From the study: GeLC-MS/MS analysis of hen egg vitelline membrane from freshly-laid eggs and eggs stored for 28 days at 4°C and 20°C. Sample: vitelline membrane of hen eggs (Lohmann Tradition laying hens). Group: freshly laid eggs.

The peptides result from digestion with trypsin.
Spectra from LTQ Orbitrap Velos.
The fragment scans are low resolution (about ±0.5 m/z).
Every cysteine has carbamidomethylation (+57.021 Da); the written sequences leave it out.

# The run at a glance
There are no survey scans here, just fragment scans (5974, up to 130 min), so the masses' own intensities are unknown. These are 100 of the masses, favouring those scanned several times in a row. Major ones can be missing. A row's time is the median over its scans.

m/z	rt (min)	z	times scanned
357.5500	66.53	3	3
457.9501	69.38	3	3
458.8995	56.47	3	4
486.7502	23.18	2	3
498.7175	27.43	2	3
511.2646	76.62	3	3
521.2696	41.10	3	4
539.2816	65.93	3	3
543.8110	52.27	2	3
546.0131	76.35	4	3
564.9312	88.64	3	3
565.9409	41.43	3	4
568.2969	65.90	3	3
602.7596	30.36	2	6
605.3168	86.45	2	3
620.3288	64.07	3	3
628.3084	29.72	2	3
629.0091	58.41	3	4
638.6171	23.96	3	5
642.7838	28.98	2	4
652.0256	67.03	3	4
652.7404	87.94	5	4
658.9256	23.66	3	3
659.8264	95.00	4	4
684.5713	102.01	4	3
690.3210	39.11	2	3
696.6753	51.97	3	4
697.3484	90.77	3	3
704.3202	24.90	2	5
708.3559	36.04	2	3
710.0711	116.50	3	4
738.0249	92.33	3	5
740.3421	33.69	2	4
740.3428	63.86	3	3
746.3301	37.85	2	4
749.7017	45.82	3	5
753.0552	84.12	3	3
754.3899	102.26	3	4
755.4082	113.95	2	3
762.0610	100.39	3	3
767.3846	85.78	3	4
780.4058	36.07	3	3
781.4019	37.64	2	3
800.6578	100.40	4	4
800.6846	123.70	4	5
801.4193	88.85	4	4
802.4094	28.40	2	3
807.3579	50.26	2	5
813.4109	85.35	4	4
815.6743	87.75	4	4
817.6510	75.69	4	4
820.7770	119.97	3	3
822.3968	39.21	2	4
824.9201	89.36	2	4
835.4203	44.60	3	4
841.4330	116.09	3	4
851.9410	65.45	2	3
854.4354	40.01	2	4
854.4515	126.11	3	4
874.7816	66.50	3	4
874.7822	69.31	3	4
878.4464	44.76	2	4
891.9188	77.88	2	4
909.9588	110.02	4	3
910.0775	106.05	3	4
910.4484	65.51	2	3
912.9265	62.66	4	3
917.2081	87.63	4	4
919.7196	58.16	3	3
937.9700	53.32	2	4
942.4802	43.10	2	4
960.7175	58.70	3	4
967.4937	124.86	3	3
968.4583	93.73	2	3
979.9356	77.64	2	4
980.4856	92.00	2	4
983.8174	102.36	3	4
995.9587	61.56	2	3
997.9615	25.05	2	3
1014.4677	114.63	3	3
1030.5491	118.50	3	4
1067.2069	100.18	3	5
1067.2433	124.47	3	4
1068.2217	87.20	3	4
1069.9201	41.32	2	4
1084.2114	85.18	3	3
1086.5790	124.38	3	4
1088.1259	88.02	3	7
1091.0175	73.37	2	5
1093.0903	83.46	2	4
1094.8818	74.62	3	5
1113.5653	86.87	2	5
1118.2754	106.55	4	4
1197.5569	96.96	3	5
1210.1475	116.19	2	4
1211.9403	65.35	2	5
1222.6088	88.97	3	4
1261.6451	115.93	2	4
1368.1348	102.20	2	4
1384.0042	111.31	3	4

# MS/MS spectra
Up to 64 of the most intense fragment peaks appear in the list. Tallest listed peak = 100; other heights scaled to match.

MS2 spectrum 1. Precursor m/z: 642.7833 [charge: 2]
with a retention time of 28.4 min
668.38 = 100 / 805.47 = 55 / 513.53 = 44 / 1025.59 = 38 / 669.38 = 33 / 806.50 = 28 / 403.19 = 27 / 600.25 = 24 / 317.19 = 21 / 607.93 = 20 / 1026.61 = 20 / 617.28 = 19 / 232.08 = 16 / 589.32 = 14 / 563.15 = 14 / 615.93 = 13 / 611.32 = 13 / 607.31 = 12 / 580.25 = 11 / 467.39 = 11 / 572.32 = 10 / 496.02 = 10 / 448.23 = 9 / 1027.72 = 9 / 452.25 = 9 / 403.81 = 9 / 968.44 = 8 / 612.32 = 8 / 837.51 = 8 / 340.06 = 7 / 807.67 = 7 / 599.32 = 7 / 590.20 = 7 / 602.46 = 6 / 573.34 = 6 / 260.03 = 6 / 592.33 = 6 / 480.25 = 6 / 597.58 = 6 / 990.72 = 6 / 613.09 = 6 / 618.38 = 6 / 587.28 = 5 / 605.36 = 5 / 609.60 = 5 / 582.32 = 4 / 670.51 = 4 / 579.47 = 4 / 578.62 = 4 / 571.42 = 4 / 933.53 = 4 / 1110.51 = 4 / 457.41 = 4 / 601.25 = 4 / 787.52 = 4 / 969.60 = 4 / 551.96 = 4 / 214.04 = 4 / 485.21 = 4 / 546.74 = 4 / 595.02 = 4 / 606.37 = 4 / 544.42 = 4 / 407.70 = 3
Peak labels:
- 448.23: y3
- 611.32: y4
- 668.38: y5
- 805.47: y6
- 403.19: y6(2+)
- 968.44: y7
- 1025.59: y8
- 513.53: y8(2+)
- 563.15: y9(2+)
- 260.03: b2
- 317.19: b3
- 480.25: b4
- 617.28: b5
- 837.51: b7
- 1110.51: b9
- 599.32: b5-H2O
- 232.08: a2
- 452.25: a4
- 589.32: a5
- 618.38: b5 13C
- 669.38: y5 13C
- 806.50: y6 13C
- 969.60: y7 13C
- 1026.61: y8 13C
Peptide call: CVGYHGYCIR - almost certain
From: Gallinacin-11 (GAL11, Q6IV20)

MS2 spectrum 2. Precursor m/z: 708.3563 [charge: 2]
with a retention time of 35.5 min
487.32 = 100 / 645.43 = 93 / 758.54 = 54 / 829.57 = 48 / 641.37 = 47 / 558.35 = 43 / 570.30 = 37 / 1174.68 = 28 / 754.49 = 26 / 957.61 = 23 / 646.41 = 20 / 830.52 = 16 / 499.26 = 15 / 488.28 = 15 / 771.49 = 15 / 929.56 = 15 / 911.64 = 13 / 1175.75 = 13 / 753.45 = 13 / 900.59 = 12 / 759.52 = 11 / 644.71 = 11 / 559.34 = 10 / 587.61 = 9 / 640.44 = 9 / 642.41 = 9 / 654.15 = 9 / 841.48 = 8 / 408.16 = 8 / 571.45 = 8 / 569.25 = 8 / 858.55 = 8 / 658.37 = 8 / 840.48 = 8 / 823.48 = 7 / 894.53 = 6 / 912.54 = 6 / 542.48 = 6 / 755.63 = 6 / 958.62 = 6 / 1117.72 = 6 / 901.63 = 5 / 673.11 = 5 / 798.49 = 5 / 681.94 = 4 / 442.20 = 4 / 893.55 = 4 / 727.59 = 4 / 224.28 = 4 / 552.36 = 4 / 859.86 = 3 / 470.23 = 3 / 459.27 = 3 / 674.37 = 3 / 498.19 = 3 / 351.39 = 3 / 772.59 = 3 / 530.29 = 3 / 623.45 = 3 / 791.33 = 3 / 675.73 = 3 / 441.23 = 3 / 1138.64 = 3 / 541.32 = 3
Peak labels:
- 487.32: y5
- 558.35: y6
- 645.43: y7
- 758.54: y8
- 829.57: y9
- 900.59: y10
- 957.61: y11
- 1117.72: y12
- 1174.68: y13
- 644.71: y14(2+)
- 459.27: b4
- 658.37: b7
- 771.49: b8
- 858.55: b9
- 929.56: b10
- 541.32: y6-NH3
- 224.28: b2-H2O
- 441.23: b4-H2O
- 442.20: b4-NH3
- 499.26: b5-NH3
- 569.25: b6-H2O
- 570.30: b6-NH3
- 640.44: b7-H2O
- 641.37: b7-NH3
- 753.45: b8-H2O
- 754.49: b8-NH3
- 840.48: b9-H2O
- 841.48: b9-NH3
- 911.64: b10-H2O
- 571.45: b6-NH3 13C
- 642.41: b7-NH3 13C
- 646.41: y7 13C
- 755.63: b8-NH3 13C
- 759.52: y8 13C
- 772.59: b8 13C
- 830.52: y9 13C
- 958.62: y11 13C
- 1175.75: y13 13C
Peptide call: QLGCGAALSAPGSAR - almost certain
From: Soluble scavenger receptor cysteine-rich domain-containing protein SSC5D (CD163L, A0A8V0XR98)

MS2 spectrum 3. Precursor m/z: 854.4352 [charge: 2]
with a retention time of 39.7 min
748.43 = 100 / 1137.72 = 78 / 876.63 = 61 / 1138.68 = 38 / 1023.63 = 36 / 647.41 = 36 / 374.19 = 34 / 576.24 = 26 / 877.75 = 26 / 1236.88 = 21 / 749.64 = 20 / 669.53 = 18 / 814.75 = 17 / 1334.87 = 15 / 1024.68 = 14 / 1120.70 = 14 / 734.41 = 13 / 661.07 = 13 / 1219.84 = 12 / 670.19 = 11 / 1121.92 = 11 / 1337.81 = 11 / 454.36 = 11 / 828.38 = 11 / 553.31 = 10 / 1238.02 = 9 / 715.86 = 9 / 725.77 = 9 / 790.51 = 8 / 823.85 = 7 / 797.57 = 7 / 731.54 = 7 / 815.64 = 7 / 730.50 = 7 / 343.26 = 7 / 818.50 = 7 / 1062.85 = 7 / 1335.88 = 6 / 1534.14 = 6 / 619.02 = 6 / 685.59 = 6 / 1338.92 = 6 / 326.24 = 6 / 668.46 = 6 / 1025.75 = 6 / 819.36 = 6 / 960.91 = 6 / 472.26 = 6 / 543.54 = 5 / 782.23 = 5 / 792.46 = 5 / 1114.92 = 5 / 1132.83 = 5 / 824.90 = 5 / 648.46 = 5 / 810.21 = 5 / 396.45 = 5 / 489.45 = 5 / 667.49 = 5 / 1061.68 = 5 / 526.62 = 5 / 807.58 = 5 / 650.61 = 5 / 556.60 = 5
Peak labels:
- 374.19: y3
- 489.45: y4
- 576.24: y5
- 647.41: y6
- 748.43: y7
- 876.63: y8
- 1023.63: y9
- 1137.72: y10
- 1236.88: y11
- 619.02: y11(2+)
- 1337.81: y12
- 669.53: y12(2+)
- 790.51: y14(2+)
- 685.59: b7
- 1061.68: b10
- 1132.83: b11
- 1219.84: b12
- 1334.87: b13
- 730.50: y7-H2O
- 731.54: y7-NH3
- 1120.70: y10-NH3
- 454.36: b5-H2O
- 553.31: b6-H2O
- 667.49: b7-H2O
- 668.46: b7-NH3
- 343.26: a4
- 543.54: a6
- 648.46: y6 13C
- 877.75: y8 13C
- 1024.68: y9 13C
- 1138.68: y10 13C
- 1238.02: y11 13C
- 1335.88: b13 13C
- 1338.92: y12 13C
Peptide call: AGLETVNFKTASDQAR - almost certain
From: Ovalbumin-related protein X (SERPINB14C) (OVALX, A0A8V0YAS0)

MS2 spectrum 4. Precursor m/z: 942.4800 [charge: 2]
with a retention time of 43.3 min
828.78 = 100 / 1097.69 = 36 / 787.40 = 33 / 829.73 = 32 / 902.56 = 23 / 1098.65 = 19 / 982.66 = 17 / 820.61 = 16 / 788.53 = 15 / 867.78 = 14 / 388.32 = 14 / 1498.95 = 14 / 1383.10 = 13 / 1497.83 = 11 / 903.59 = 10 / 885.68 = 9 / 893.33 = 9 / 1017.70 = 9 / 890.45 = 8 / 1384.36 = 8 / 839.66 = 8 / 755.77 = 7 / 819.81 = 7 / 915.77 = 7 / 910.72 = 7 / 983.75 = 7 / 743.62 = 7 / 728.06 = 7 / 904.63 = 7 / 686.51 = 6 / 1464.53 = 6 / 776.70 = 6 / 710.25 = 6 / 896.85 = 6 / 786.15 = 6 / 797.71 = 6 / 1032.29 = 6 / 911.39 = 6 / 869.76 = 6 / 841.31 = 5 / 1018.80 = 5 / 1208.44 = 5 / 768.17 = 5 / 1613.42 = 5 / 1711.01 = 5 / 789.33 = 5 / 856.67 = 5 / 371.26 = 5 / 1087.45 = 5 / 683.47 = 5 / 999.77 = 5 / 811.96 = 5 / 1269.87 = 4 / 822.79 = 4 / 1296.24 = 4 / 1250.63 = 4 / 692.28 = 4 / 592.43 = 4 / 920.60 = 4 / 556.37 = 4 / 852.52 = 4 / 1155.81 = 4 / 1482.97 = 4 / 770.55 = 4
Peak labels:
- 388.32: y3
- 686.51: y6
- 787.40: y7
- 902.56: y8
- 1017.70: y9
- 828.78: y15(2+)
- 893.33: y16(2+)
- 867.78: b8
- 982.66: b9
- 1097.69: b10
- 1383.10: b13
- 371.26: y3-NH3
- 770.55: y7-NH3
- 885.68: y8-NH3
- 999.77: y9-H2O
- 1155.81: y10-H2O
- 683.47: a7
- 839.66: a8
- 788.53: y7 13C
- 903.59: y8 13C
- 983.75: b9 13C
- 1018.80: y9 13C
- 1098.65: b10 13C
Peptide call: VESPQGLRDDTALNNVR - almost certain
From: Vitelline membrane outer layer protein 1 (VMO1, P41366)

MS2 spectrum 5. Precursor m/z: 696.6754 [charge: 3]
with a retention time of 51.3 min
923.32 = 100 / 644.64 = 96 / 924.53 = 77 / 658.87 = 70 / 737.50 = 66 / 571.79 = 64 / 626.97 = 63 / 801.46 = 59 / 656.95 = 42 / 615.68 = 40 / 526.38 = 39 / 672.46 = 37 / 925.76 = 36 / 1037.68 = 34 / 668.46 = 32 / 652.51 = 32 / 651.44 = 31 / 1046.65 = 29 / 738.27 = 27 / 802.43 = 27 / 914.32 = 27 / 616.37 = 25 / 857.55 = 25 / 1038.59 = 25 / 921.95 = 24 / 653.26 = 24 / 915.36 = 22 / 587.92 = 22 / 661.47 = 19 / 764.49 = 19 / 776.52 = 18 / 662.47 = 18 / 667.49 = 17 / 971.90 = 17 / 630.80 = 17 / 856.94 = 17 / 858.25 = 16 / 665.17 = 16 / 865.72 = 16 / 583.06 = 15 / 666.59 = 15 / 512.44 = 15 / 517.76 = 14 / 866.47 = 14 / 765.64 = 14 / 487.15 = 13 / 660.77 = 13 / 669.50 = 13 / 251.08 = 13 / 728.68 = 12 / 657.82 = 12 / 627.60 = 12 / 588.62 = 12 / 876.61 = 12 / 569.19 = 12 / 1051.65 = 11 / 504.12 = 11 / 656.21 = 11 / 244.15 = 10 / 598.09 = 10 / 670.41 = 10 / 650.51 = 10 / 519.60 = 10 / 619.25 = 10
Peak labels:
- 651.44: y5
- 764.49: y6
- 924.53: y7
- 1037.68: y8
- 519.60: y8(2+)
- 587.92: y9(2+)
- 644.64: y10(2+)
- 737.50: y12(2+)
- 865.72: y14(2+)
- 923.32: y15(2+)
- 658.87: y16(3+)
- 244.15: b2
- 672.46: b6
- 801.46: b7
- 1051.65: b9
- 526.38: b9(2+)
- 583.06: b10(2+)
- 776.52: b13(2+)
- 858.25: b14(2+)
- 921.95: b15(2+)
- 971.90: b16(2+)
- 802.43: b7 13C
- 1038.59: y8 13C
Peptide call: NEDQKGELHICLNYQVK - almost certain
From: VWFD domain-containing protein (MUC5ACL, A0A8V0ZNE4)

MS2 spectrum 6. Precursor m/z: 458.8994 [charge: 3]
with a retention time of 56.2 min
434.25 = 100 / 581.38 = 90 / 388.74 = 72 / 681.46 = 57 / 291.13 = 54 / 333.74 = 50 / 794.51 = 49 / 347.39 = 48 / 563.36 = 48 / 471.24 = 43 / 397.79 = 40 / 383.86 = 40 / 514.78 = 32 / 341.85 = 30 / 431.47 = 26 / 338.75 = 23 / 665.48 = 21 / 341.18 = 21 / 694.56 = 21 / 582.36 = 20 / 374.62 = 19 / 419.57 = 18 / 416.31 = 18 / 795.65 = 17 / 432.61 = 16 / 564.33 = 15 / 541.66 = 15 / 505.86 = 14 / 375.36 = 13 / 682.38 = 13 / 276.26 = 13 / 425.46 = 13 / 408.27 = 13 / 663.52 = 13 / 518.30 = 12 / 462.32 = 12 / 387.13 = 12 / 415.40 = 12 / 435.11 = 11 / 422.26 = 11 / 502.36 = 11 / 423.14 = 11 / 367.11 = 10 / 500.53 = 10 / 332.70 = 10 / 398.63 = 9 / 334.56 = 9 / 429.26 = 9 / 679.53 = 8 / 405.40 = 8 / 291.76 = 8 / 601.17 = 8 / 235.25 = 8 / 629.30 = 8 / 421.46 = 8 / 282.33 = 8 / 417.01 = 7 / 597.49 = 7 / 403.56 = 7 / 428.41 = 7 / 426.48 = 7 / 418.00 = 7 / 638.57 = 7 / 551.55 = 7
Peak labels:
- 276.26: y2
- 347.39: y3
- 434.25: y4
- 581.38: y5
- 694.56: y6
- 681.46: b5
- 794.51: b6
- 397.79: b6(2+)
- 471.24: b7(2+)
- 514.78: b8(2+)
- 601.17: b10(2+)
- 415.40: b3-H2O
- 405.40: a3
- 416.31: b3-NH3 or y4-H2O
- 435.11: y4 13C
- 582.36: y5 13C
- 682.38: b5 13C
Peptide call: M[Oxidation]REFTLFSATR - almost certain
From: Olfactomedin-like protein 3 (OLFML3, Q25C36)

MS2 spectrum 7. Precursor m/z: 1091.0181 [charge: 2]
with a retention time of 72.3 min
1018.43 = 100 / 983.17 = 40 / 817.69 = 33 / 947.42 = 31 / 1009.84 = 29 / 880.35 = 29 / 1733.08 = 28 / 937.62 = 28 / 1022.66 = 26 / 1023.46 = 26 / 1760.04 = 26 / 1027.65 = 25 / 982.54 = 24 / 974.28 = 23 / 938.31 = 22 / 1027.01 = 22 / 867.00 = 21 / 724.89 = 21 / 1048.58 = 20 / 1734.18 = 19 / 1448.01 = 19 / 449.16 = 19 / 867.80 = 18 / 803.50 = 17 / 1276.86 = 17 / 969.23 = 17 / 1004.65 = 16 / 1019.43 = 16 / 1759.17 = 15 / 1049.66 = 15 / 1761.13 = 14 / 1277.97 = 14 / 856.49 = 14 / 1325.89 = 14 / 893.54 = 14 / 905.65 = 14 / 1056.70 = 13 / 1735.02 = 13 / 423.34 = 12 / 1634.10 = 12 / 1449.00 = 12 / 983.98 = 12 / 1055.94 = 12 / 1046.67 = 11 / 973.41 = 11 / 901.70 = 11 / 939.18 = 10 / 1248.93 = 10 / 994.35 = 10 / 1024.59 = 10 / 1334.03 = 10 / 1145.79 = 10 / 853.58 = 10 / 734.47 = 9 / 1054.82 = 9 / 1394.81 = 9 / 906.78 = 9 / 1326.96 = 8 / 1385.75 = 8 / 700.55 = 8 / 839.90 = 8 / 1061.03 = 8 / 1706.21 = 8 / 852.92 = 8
Peak labels:
- 734.47: y6
- 905.65: y8
- 1325.89: y12
- 1759.17: y15
- 880.35: y15(2+)
- 937.62: y16(2+)
- 994.35: y17(2+)
- 1022.66: y18(2+)
- 423.34: b4
- 700.55: b6
- 856.49: b7
- 1276.86: b11
- 1334.03: b12
- 1448.01: b13
- 1634.10: b14
- 817.69: b14(2+)
- 1733.08: b15
- 947.42: b16(2+)
- 1145.79: b10-H2O
- 1018.43: y9 or b18(2+)
- 906.78: y8 13C
- 1277.97: b11 13C
- 1326.96: y12 13C
- 1449.00: b13 13C
- 1734.18: b15 13C
Peptide call: HGLDNYRGYSLGNWVCAAK - almost certain
From: Lysozyme C (LYZ, P00698)

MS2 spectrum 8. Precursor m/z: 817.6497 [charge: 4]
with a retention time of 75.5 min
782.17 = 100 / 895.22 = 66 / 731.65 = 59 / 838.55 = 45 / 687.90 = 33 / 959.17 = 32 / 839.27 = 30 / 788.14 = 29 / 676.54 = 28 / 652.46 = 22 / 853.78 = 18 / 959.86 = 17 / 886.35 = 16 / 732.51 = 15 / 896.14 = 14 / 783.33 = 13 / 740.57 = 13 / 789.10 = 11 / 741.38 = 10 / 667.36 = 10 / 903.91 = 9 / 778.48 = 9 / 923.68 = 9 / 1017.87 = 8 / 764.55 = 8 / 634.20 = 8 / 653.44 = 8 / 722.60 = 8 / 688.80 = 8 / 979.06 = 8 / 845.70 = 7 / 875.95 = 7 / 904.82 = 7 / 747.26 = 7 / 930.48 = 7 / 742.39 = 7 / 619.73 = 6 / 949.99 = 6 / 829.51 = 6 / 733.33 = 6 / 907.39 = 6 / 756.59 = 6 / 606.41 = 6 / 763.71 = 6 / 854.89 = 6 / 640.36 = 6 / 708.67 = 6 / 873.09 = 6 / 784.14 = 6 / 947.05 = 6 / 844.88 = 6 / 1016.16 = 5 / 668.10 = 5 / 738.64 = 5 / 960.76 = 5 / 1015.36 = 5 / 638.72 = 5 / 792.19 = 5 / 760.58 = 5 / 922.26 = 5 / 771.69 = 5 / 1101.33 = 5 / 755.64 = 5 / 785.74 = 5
Peak labels:
- 652.46: y11(2+)
- 687.90: y12(2+)
- 731.65: y13(2+)
- 782.17: y14(2+)
- 838.55: y15(2+)
- 895.22: y16(2+)
- 959.17: y17(2+)
- 676.54: b13(2+)
- 740.57: b14(2+)
- 853.78: b16(2+)
- 903.91: b17(2+)
Peptide call: ADLHVDM[Oxidation]GPDGNLQLLTSACRPTVQAQSTR - highly likely
From: OvoglobulinG2 type AA (G2, I0J172)

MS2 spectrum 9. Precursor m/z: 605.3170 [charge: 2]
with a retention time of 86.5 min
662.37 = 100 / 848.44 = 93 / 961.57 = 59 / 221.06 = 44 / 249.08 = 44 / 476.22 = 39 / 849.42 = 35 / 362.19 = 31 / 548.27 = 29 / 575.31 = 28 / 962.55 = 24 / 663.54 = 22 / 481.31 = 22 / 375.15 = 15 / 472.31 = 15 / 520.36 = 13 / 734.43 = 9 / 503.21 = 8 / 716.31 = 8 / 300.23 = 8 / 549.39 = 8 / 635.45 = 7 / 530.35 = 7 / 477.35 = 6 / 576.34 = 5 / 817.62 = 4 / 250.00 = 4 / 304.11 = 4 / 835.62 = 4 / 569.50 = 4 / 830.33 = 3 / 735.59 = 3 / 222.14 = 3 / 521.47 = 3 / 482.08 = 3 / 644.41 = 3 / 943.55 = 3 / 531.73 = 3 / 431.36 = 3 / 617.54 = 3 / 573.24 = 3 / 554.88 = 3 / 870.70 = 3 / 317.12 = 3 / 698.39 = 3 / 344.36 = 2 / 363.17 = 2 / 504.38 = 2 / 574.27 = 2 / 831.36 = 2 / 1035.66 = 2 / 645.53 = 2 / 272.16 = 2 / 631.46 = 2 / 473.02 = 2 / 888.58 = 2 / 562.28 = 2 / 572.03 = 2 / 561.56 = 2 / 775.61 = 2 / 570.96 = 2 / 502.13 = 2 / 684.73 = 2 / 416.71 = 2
Peak labels:
- 304.11: y2
- 375.15: y3
- 476.22: y4
- 575.31: y5
- 662.37: y6
- 848.44: y7
- 961.57: y8
- 481.31: y8(2+)
- 554.88: y9(2+)
- 249.08: b2
- 362.19: b3
- 548.27: b4
- 635.45: b5
- 734.43: b6
- 644.41: y6-H2O
- 830.33: y7-H2O
- 943.55: y8-H2O
- 472.31: y8-H2O(2+)
- 530.35: b4-H2O
- 716.31: b6-H2O
- 221.06: a2
- 520.36: a4
- 363.17: b3 13C
- 477.35: y4 13C
- 549.39: b4 13C
- 576.34: y5 13C
- 663.54: y6 13C
- 735.59: b6 13C
- 849.42: y7 13C
- 962.55: y8 13C
Peptide call: TFLWSVTAER - almost certain
From: Alpha-2-macroglobulin like 1 (A2ML1, A0A8V0ZQ48)

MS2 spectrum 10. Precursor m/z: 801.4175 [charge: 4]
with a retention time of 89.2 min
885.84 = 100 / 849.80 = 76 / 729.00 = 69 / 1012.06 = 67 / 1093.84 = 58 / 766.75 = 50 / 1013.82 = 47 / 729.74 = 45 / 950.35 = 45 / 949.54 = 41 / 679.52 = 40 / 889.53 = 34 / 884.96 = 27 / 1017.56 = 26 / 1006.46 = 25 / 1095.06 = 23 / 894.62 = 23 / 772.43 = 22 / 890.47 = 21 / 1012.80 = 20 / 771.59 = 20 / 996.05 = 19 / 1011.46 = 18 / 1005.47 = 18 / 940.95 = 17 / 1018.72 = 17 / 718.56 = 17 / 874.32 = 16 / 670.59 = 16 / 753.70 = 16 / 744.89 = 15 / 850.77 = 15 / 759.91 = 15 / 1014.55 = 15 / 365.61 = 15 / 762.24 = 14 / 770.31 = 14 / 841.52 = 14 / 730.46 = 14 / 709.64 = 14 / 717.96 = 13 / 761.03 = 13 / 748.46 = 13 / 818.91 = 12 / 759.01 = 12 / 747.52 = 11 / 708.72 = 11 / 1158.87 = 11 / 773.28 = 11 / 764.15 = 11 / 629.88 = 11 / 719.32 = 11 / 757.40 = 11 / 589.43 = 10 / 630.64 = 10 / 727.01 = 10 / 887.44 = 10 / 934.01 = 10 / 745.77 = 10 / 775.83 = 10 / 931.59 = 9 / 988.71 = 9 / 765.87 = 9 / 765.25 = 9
Peak labels:
- 679.52: y12(2+)
- 729.00: y13(2+)
- 849.80: y15(2+)
- 884.96: y16(2+)
- 949.54: y17(2+)
- 1013.82: y18(2+)
- 1093.84: y19(2+)
- 729.74: y19(3+)
- 889.53: b10
- 1017.56: b11
- 589.43: b12(2+)
- 717.96: b14(2+)
- 753.70: b15(2+)
- 874.32: b17(2+)
- 772.43: b9-H2O or y20(3+)
- 890.47: b10 13C
- 1018.72: b11 13C
Peptide call: AVAGSHPVAVQCQEAQLVVTVHRDLFGTGR - highly likely
From: Zona pellucida sperm-binding protein 3 (ZP3, P79762)

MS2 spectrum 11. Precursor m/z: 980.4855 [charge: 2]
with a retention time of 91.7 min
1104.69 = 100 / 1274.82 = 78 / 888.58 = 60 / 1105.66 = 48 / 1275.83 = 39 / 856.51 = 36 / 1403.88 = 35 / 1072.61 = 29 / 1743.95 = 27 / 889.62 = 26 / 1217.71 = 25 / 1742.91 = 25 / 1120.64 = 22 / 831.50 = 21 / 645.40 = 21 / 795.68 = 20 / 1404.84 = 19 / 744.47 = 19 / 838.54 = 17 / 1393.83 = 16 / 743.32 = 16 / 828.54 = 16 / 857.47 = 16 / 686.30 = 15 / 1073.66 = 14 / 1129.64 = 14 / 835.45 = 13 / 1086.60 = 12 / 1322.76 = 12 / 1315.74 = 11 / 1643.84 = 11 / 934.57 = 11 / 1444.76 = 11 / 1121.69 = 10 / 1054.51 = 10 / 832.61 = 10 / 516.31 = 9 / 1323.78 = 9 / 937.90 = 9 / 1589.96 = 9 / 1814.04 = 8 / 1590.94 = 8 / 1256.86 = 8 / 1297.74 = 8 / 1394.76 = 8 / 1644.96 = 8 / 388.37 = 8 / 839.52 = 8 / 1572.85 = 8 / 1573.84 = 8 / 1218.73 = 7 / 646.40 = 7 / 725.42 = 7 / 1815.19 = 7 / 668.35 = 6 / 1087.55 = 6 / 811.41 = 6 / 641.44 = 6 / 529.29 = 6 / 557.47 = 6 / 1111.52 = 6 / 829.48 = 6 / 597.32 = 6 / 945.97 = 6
Peak labels:
- 388.37: y4
- 516.31: y5
- 645.40: y6
- 744.47: y7
- 831.50: y8
- 888.58: y9
- 1104.69: y11
- 1217.71: y12
- 1274.82: y13
- 1403.88: y14
- 1589.96: y15
- 795.68: y15(2+)
- 557.47: b5
- 686.30: b6
- 743.32: b7
- 856.51: b8
- 1072.61: b10
- 1129.64: b11
- 1315.74: b13
- 1444.76: b14
- 1643.84: b16
- 1742.91: b17
- 1086.60: y11-H2O
- 668.35: b6-H2O
- 725.42: b7-H2O
- 838.54: b8-H2O
- 1054.51: b10-H2O
- 1111.52: b11-H2O
- 1297.74: b13-H2O
- 529.29: a5
- 828.54: a8
- 1814.04: b18 or y17-H2O
- 646.40: y6 13C
- 832.61: y8 13C
- 839.52: b8-H2O 13C
- 857.47: b8 13C
- 889.62: y9 13C
- 1073.66: b10 13C
- 1105.66: y11 13C
- 1218.73: y12 13C
- 1275.83: y13 13C
- 1404.84: y14 13C
- 1590.94: y15 13C
- 1644.96: b16 13C
- 1743.95: b17 13C
Peptide call: GAIEWEGIESGSVEQAVAK - almost certain
From: Ovotransferrin (P02789)

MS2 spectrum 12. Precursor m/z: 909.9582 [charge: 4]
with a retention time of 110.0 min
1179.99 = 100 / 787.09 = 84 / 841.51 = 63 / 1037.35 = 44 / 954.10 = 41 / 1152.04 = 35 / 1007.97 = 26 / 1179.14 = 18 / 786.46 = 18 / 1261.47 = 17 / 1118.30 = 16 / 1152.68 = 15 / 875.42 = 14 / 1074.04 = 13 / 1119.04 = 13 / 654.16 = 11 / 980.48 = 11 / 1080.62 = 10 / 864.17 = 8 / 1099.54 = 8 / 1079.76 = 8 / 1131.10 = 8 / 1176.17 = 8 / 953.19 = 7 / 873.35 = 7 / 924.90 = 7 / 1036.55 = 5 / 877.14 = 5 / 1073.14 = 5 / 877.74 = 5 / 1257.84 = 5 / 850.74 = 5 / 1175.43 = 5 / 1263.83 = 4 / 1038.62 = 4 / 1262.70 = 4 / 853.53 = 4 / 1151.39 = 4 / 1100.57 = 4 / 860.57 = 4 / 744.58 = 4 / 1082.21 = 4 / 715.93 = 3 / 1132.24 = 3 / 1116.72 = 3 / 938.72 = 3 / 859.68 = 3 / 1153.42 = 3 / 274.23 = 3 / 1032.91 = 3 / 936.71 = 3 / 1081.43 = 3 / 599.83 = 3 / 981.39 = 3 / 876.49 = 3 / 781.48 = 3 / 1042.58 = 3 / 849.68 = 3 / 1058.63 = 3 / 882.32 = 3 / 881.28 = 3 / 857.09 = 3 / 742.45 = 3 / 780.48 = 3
Peak labels:
- 274.23: y2
- 875.42: y7
- 980.48: y16(2+)
- 654.16: y16(3+)
- 1037.35: y17(2+)
- 1179.14: y20(2+)
- 786.46: y20(3+)
- 1007.97: y25(3+)
- 1079.76: y27(3+)
- 1118.30: y28(3+)
- 1152.04: y29(3+)
- 780.48: b7
- 954.10: b25(3+)
- 1099.54: b10-H2O
- 1131.10: y19(2+) or b20-H2O(2+)
- 876.49: y7 13C
- 1100.57: b10-H2O 13C
Peptide call: IATDESYSSYYPDADYPLVKVLRDPIYVEVR - almost certain
From: Zona pellucida glycoprotein 1 (ZP1, A0A8V0Z7G6)

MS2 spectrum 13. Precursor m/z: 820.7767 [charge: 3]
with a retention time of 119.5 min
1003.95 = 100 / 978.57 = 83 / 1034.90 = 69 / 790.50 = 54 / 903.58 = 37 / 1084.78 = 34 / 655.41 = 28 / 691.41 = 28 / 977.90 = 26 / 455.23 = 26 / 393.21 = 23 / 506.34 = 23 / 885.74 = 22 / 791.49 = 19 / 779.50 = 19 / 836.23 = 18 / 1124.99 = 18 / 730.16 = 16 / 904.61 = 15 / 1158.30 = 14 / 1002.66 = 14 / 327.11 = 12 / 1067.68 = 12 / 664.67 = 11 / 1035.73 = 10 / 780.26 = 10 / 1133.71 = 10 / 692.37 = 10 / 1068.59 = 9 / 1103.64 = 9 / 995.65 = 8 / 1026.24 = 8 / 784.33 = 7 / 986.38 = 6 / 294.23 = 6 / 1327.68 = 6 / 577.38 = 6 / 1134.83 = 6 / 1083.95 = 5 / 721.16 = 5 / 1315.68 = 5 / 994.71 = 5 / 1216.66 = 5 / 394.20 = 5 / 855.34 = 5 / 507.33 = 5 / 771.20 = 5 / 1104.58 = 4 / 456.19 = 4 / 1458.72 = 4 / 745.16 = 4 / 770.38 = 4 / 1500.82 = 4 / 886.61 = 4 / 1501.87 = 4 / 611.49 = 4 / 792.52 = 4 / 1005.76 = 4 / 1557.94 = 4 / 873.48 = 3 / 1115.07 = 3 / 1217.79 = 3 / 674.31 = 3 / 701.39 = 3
Peak labels:
- 294.23: y2
- 393.21: y3
- 506.34: y4
- 577.38: y5
- 691.41: y6
- 790.50: y7
- 903.58: y8
- 1002.66: y9
- 1133.71: y10
- 1003.95: y19(2+)
- 1067.68: y20(2+)
- 327.11: b3
- 455.23: b4
- 1327.68: b13
- 664.67: b13(2+)
- 1458.72: b14
- 730.16: b14(2+)
- 779.50: b15(2+)
- 836.23: b16(2+)
- 885.74: b17(2+)
- 977.90: b19(2+)
- 1034.90: b20(2+)
- 674.31: y6-NH3
- 994.71: y19-H2O(2+)
- 1115.07: y21-H2O(2+)
- 655.41: b13-H2O(2+)
- 770.38: b15-H2O(2+)
- 394.20: y3 13C
- 456.19: b4 13C
- 507.33: y4 13C
- 692.37: y6 13C
- 791.49: y7 13C
- 904.61: y8 13C
- 1134.83: y10 13C
Peptide call: NVLQPSSVDSQTAMVLVNAIVFK - almost certain
From: Ovalbumin (SERPINB14, P01012)

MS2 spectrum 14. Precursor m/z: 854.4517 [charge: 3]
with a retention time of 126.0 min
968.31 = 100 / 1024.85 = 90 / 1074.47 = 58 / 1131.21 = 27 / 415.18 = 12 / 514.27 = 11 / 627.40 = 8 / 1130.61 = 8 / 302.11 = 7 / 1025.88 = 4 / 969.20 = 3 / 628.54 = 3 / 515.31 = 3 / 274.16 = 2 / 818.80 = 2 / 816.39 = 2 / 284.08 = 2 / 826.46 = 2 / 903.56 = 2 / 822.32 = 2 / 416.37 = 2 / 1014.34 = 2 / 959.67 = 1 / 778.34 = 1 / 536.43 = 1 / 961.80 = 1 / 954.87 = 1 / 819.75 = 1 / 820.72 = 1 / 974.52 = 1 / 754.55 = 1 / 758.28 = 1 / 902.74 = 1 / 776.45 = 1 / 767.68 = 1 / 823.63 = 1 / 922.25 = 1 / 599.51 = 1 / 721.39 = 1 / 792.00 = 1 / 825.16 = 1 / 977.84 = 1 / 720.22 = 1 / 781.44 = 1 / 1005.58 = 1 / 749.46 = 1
Peak labels:
- 968.31: y18(2+)
- 1024.85: y19(2+)
- 1074.47: y20(2+)
- 1130.61: y21(2+)
- 302.11: b2
- 415.18: b3
- 514.27: b4
- 627.40: b5
- 274.16: a2
- 416.37: b3 13C
- 515.31: b4 13C
- 628.54: b5 13C
Peptide call: DWLVIPDAAAAYIYEAVNKVSPR - highly likely
From: Apovitellenin-1 (P02659)

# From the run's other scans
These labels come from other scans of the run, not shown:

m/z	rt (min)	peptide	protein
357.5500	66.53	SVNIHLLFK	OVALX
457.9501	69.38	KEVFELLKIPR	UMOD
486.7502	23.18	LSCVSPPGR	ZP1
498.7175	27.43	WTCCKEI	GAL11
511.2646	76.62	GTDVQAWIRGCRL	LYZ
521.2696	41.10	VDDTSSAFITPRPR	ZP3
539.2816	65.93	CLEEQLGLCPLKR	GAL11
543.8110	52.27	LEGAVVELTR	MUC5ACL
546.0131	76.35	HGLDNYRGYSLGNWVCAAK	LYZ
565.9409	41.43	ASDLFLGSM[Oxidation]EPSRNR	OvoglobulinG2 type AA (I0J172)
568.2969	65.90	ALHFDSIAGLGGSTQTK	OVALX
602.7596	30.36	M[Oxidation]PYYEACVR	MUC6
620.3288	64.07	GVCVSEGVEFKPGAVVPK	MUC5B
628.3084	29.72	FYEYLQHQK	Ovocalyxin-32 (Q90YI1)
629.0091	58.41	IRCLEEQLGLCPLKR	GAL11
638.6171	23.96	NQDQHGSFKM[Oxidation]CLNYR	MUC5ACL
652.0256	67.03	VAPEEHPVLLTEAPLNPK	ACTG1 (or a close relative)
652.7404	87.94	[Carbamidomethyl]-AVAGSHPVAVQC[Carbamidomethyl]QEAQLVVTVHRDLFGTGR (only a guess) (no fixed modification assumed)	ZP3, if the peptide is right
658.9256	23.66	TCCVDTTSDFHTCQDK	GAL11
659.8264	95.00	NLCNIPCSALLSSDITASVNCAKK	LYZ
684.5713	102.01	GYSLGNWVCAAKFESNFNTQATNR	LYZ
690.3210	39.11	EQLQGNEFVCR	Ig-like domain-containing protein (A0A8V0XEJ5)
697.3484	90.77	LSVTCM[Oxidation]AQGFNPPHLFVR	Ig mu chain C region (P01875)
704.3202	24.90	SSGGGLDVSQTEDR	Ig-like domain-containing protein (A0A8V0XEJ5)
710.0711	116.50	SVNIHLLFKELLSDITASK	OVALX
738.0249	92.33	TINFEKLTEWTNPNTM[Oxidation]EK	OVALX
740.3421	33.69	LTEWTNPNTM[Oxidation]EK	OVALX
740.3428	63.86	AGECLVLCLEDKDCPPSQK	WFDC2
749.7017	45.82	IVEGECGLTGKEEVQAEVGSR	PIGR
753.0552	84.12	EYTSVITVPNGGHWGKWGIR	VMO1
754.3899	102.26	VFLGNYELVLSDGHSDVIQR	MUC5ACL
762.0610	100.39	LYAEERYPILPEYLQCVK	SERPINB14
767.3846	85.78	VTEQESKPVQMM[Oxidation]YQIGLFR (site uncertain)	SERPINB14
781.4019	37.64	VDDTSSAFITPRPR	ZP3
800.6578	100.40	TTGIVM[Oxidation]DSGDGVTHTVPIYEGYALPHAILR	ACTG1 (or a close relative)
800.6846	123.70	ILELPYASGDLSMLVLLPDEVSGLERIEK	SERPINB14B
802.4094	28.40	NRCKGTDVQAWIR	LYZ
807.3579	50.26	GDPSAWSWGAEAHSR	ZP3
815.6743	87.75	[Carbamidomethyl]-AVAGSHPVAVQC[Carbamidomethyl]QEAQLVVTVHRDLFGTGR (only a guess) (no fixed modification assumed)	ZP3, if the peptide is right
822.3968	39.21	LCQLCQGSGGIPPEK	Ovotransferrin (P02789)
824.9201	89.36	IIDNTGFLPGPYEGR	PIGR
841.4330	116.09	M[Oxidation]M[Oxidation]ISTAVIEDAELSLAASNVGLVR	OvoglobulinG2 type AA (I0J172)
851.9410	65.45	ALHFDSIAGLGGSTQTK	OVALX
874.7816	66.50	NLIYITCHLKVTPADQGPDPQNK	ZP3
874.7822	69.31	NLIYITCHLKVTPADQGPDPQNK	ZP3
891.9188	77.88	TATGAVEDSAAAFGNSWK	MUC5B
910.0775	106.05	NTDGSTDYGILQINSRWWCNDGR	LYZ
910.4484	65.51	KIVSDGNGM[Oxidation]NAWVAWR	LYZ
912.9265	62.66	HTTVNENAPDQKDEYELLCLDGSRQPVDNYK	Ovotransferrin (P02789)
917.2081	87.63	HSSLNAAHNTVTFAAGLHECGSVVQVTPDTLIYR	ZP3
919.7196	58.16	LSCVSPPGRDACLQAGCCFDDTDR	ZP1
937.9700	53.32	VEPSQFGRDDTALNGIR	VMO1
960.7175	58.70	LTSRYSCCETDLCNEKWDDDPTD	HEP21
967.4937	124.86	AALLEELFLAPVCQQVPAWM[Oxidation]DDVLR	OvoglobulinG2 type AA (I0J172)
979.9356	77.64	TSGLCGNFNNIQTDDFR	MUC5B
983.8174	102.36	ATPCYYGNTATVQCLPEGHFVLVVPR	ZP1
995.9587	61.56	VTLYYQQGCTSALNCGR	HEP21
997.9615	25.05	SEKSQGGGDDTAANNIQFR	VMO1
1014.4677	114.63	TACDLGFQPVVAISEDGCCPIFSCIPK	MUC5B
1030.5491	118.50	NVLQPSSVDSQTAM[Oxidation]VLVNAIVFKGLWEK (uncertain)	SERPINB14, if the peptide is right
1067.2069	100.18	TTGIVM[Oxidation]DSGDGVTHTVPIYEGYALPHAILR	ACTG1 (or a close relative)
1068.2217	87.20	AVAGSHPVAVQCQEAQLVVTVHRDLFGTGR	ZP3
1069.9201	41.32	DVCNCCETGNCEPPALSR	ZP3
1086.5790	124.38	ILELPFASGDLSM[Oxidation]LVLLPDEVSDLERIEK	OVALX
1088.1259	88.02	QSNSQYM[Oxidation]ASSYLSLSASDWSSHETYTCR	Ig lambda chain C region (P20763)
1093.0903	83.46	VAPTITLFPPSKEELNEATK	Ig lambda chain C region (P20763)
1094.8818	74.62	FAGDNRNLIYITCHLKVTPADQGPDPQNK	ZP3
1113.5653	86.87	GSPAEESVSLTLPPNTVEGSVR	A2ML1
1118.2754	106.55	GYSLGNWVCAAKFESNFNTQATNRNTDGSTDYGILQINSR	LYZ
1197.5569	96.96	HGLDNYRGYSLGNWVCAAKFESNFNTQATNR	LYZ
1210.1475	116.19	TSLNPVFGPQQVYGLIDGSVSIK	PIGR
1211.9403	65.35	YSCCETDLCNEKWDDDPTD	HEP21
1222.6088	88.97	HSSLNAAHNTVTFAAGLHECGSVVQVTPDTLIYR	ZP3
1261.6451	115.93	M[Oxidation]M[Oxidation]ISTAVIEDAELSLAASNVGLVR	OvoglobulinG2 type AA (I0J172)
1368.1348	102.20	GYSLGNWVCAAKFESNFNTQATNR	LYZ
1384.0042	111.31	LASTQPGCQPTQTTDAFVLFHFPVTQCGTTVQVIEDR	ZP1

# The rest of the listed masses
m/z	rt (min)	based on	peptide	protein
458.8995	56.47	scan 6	M[Oxidation]REFTLFSATR	OLFML3
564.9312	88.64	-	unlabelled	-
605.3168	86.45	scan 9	TFLWSVTAER	A2ML1
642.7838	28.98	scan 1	CVGYHGYCIR	GAL11
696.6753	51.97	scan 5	NEDQKGELHICLNYQVK	MUC5ACL
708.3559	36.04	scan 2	QLGCGAALSAPGSAR	CD163L
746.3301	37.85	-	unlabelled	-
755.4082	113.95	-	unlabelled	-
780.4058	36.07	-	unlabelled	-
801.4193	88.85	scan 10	AVAGSHPVAVQCQEAQLVVTVHRDLFGTGR	ZP3
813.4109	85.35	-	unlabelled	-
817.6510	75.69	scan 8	ADLHVDM[Oxidation]GPDGNLQLLTSACRPTVQAQSTR	OvoglobulinG2 type AA (I0J172)
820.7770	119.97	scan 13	NVLQPSSVDSQTAMVLVNAIVFK	SERPINB14
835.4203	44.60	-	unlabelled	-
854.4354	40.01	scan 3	AGLETVNFKTASDQAR	OVALX
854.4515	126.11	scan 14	DWLVIPDAAAAYIYEAVNKVSPR	Apovitellenin-1 (P02659)
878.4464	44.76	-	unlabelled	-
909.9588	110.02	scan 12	IATDESYSSYYPDADYPLVKVLRDPIYVEVR	ZP1
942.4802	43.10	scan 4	VESPQGLRDDTALNNVR	VMO1
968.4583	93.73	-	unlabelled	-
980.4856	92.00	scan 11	GAIEWEGIESGSVEQAVAK	Ovotransferrin (P02789)
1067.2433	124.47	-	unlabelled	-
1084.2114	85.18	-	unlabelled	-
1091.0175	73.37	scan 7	HGLDNYRGYSLGNWVCAAK	LYZ

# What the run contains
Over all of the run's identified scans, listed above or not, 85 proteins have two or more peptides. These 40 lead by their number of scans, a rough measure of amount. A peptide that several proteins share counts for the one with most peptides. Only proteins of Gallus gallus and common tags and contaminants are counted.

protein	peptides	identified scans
Lysozyme C (LYZ, P00698)	39	548
Zona pellucida sperm-binding protein 3 (ZP3, P79762)	35	324
Zona pellucida glycoprotein 1 (ZP1, A0A8V0Z7G6)	20	215
Vitelline membrane outer layer protein 1 (VMO1, P41366)	23	161
Mucin-5B (MUC5B, Q98UI9)	64	158
Ovalbumin-related protein X (SERPINB14C) (OVALX, A0A8V0YAS0)	28	148
Alpha-2-macroglobulin like 1 (A2ML1, A0A8V0ZQ48)	47	134
VWFD domain-containing protein (MUC5ACL, A0A8V0ZNE4)	46	119
Ovalbumin (SERPINB14, P01012)	25	117
Apolipoprotein B (APOB, A0A8V0XV56)	80	109
Ovotransferrin (P02789)	49	104
Vitellogenin-2 (VTG2, P02845)	41	68
Gallinacin-11 (GAL11, Q6IV20)	11	64
Slit homolog 2 protein (SLIT2, A0A8V0Y6V4)	34	60
OvoglobulinG2 type AA (G2, I0J172)	17	60
Olfactomedin-like protein 3 (OLFML3, Q25C36)	22	51
Polymeric immunoglobulin receptor (PIGR, A0A8V1ACV0)	16	50
Mucin-6 (MUC6, F1NBL0)	30	49
Actin, cytoplasmic 2 (ACTG1, Q5ZMQ2)	18	47
WAP four-disulfide core domain 2 (WFDC2, A0A8V0YTD7)	18	42
Ig mu chain C region (P01875)	15	42
Vitellogenin-1 (VTG1, P87498)	28	40
Pleiotrophin (PTN, P32760)	10	38
Uromodulin (UMOD, A0A8V0ZX78)	8	38
HEP21 secreted LY6/PLAUR domain containing, MHCB region (HEP21, E6N1V2)	9	32
Ig-like domain-containing protein (A0A8V0XLK0)	15	27
Sodium/potassium-transporting ATPase subunit alpha (ATP1A1, A0A8V1A740)	17	26
Ovalbumin-related protein Y (SERPINB14B, P01014)	11	26
Chicken beta-microseminoprotein-like 3 (A0A8M0FGD4)	8	26
Clusterin (CLU, A0A8V0Y0J2)	12	22
Ig lambda chain C region (P20763)	2	22
Ig-like domain-containing protein (A0A8V0XEJ5)	7	21
Keratin, type I cytoskeletal 10 (KRT10, P13645, Homo sapiens), a common contaminant	10	20
Ovocalyxin-32 (Q90YI1)	6	19
Cochlin (COCH, O42163)	13	18
Metalloproteinase inhibitor 3 (TIMP3, P26652)	11	18
Keratin, type II cytoskeletal 1 (KRT1, P04264, Homo sapiens), a common contaminant	10	18
Long intergenic non-protein coding RNA 954 (LINC00954, A0A8V0XAA5)	10	17
Serine protease 1 (PRSS1, P00760, Bos taurus), a common contaminant	3	15
Soluble scavenger receptor cysteine-rich domain-containing protein SSC5D (CD163L, A0A8V0XR98)	7	13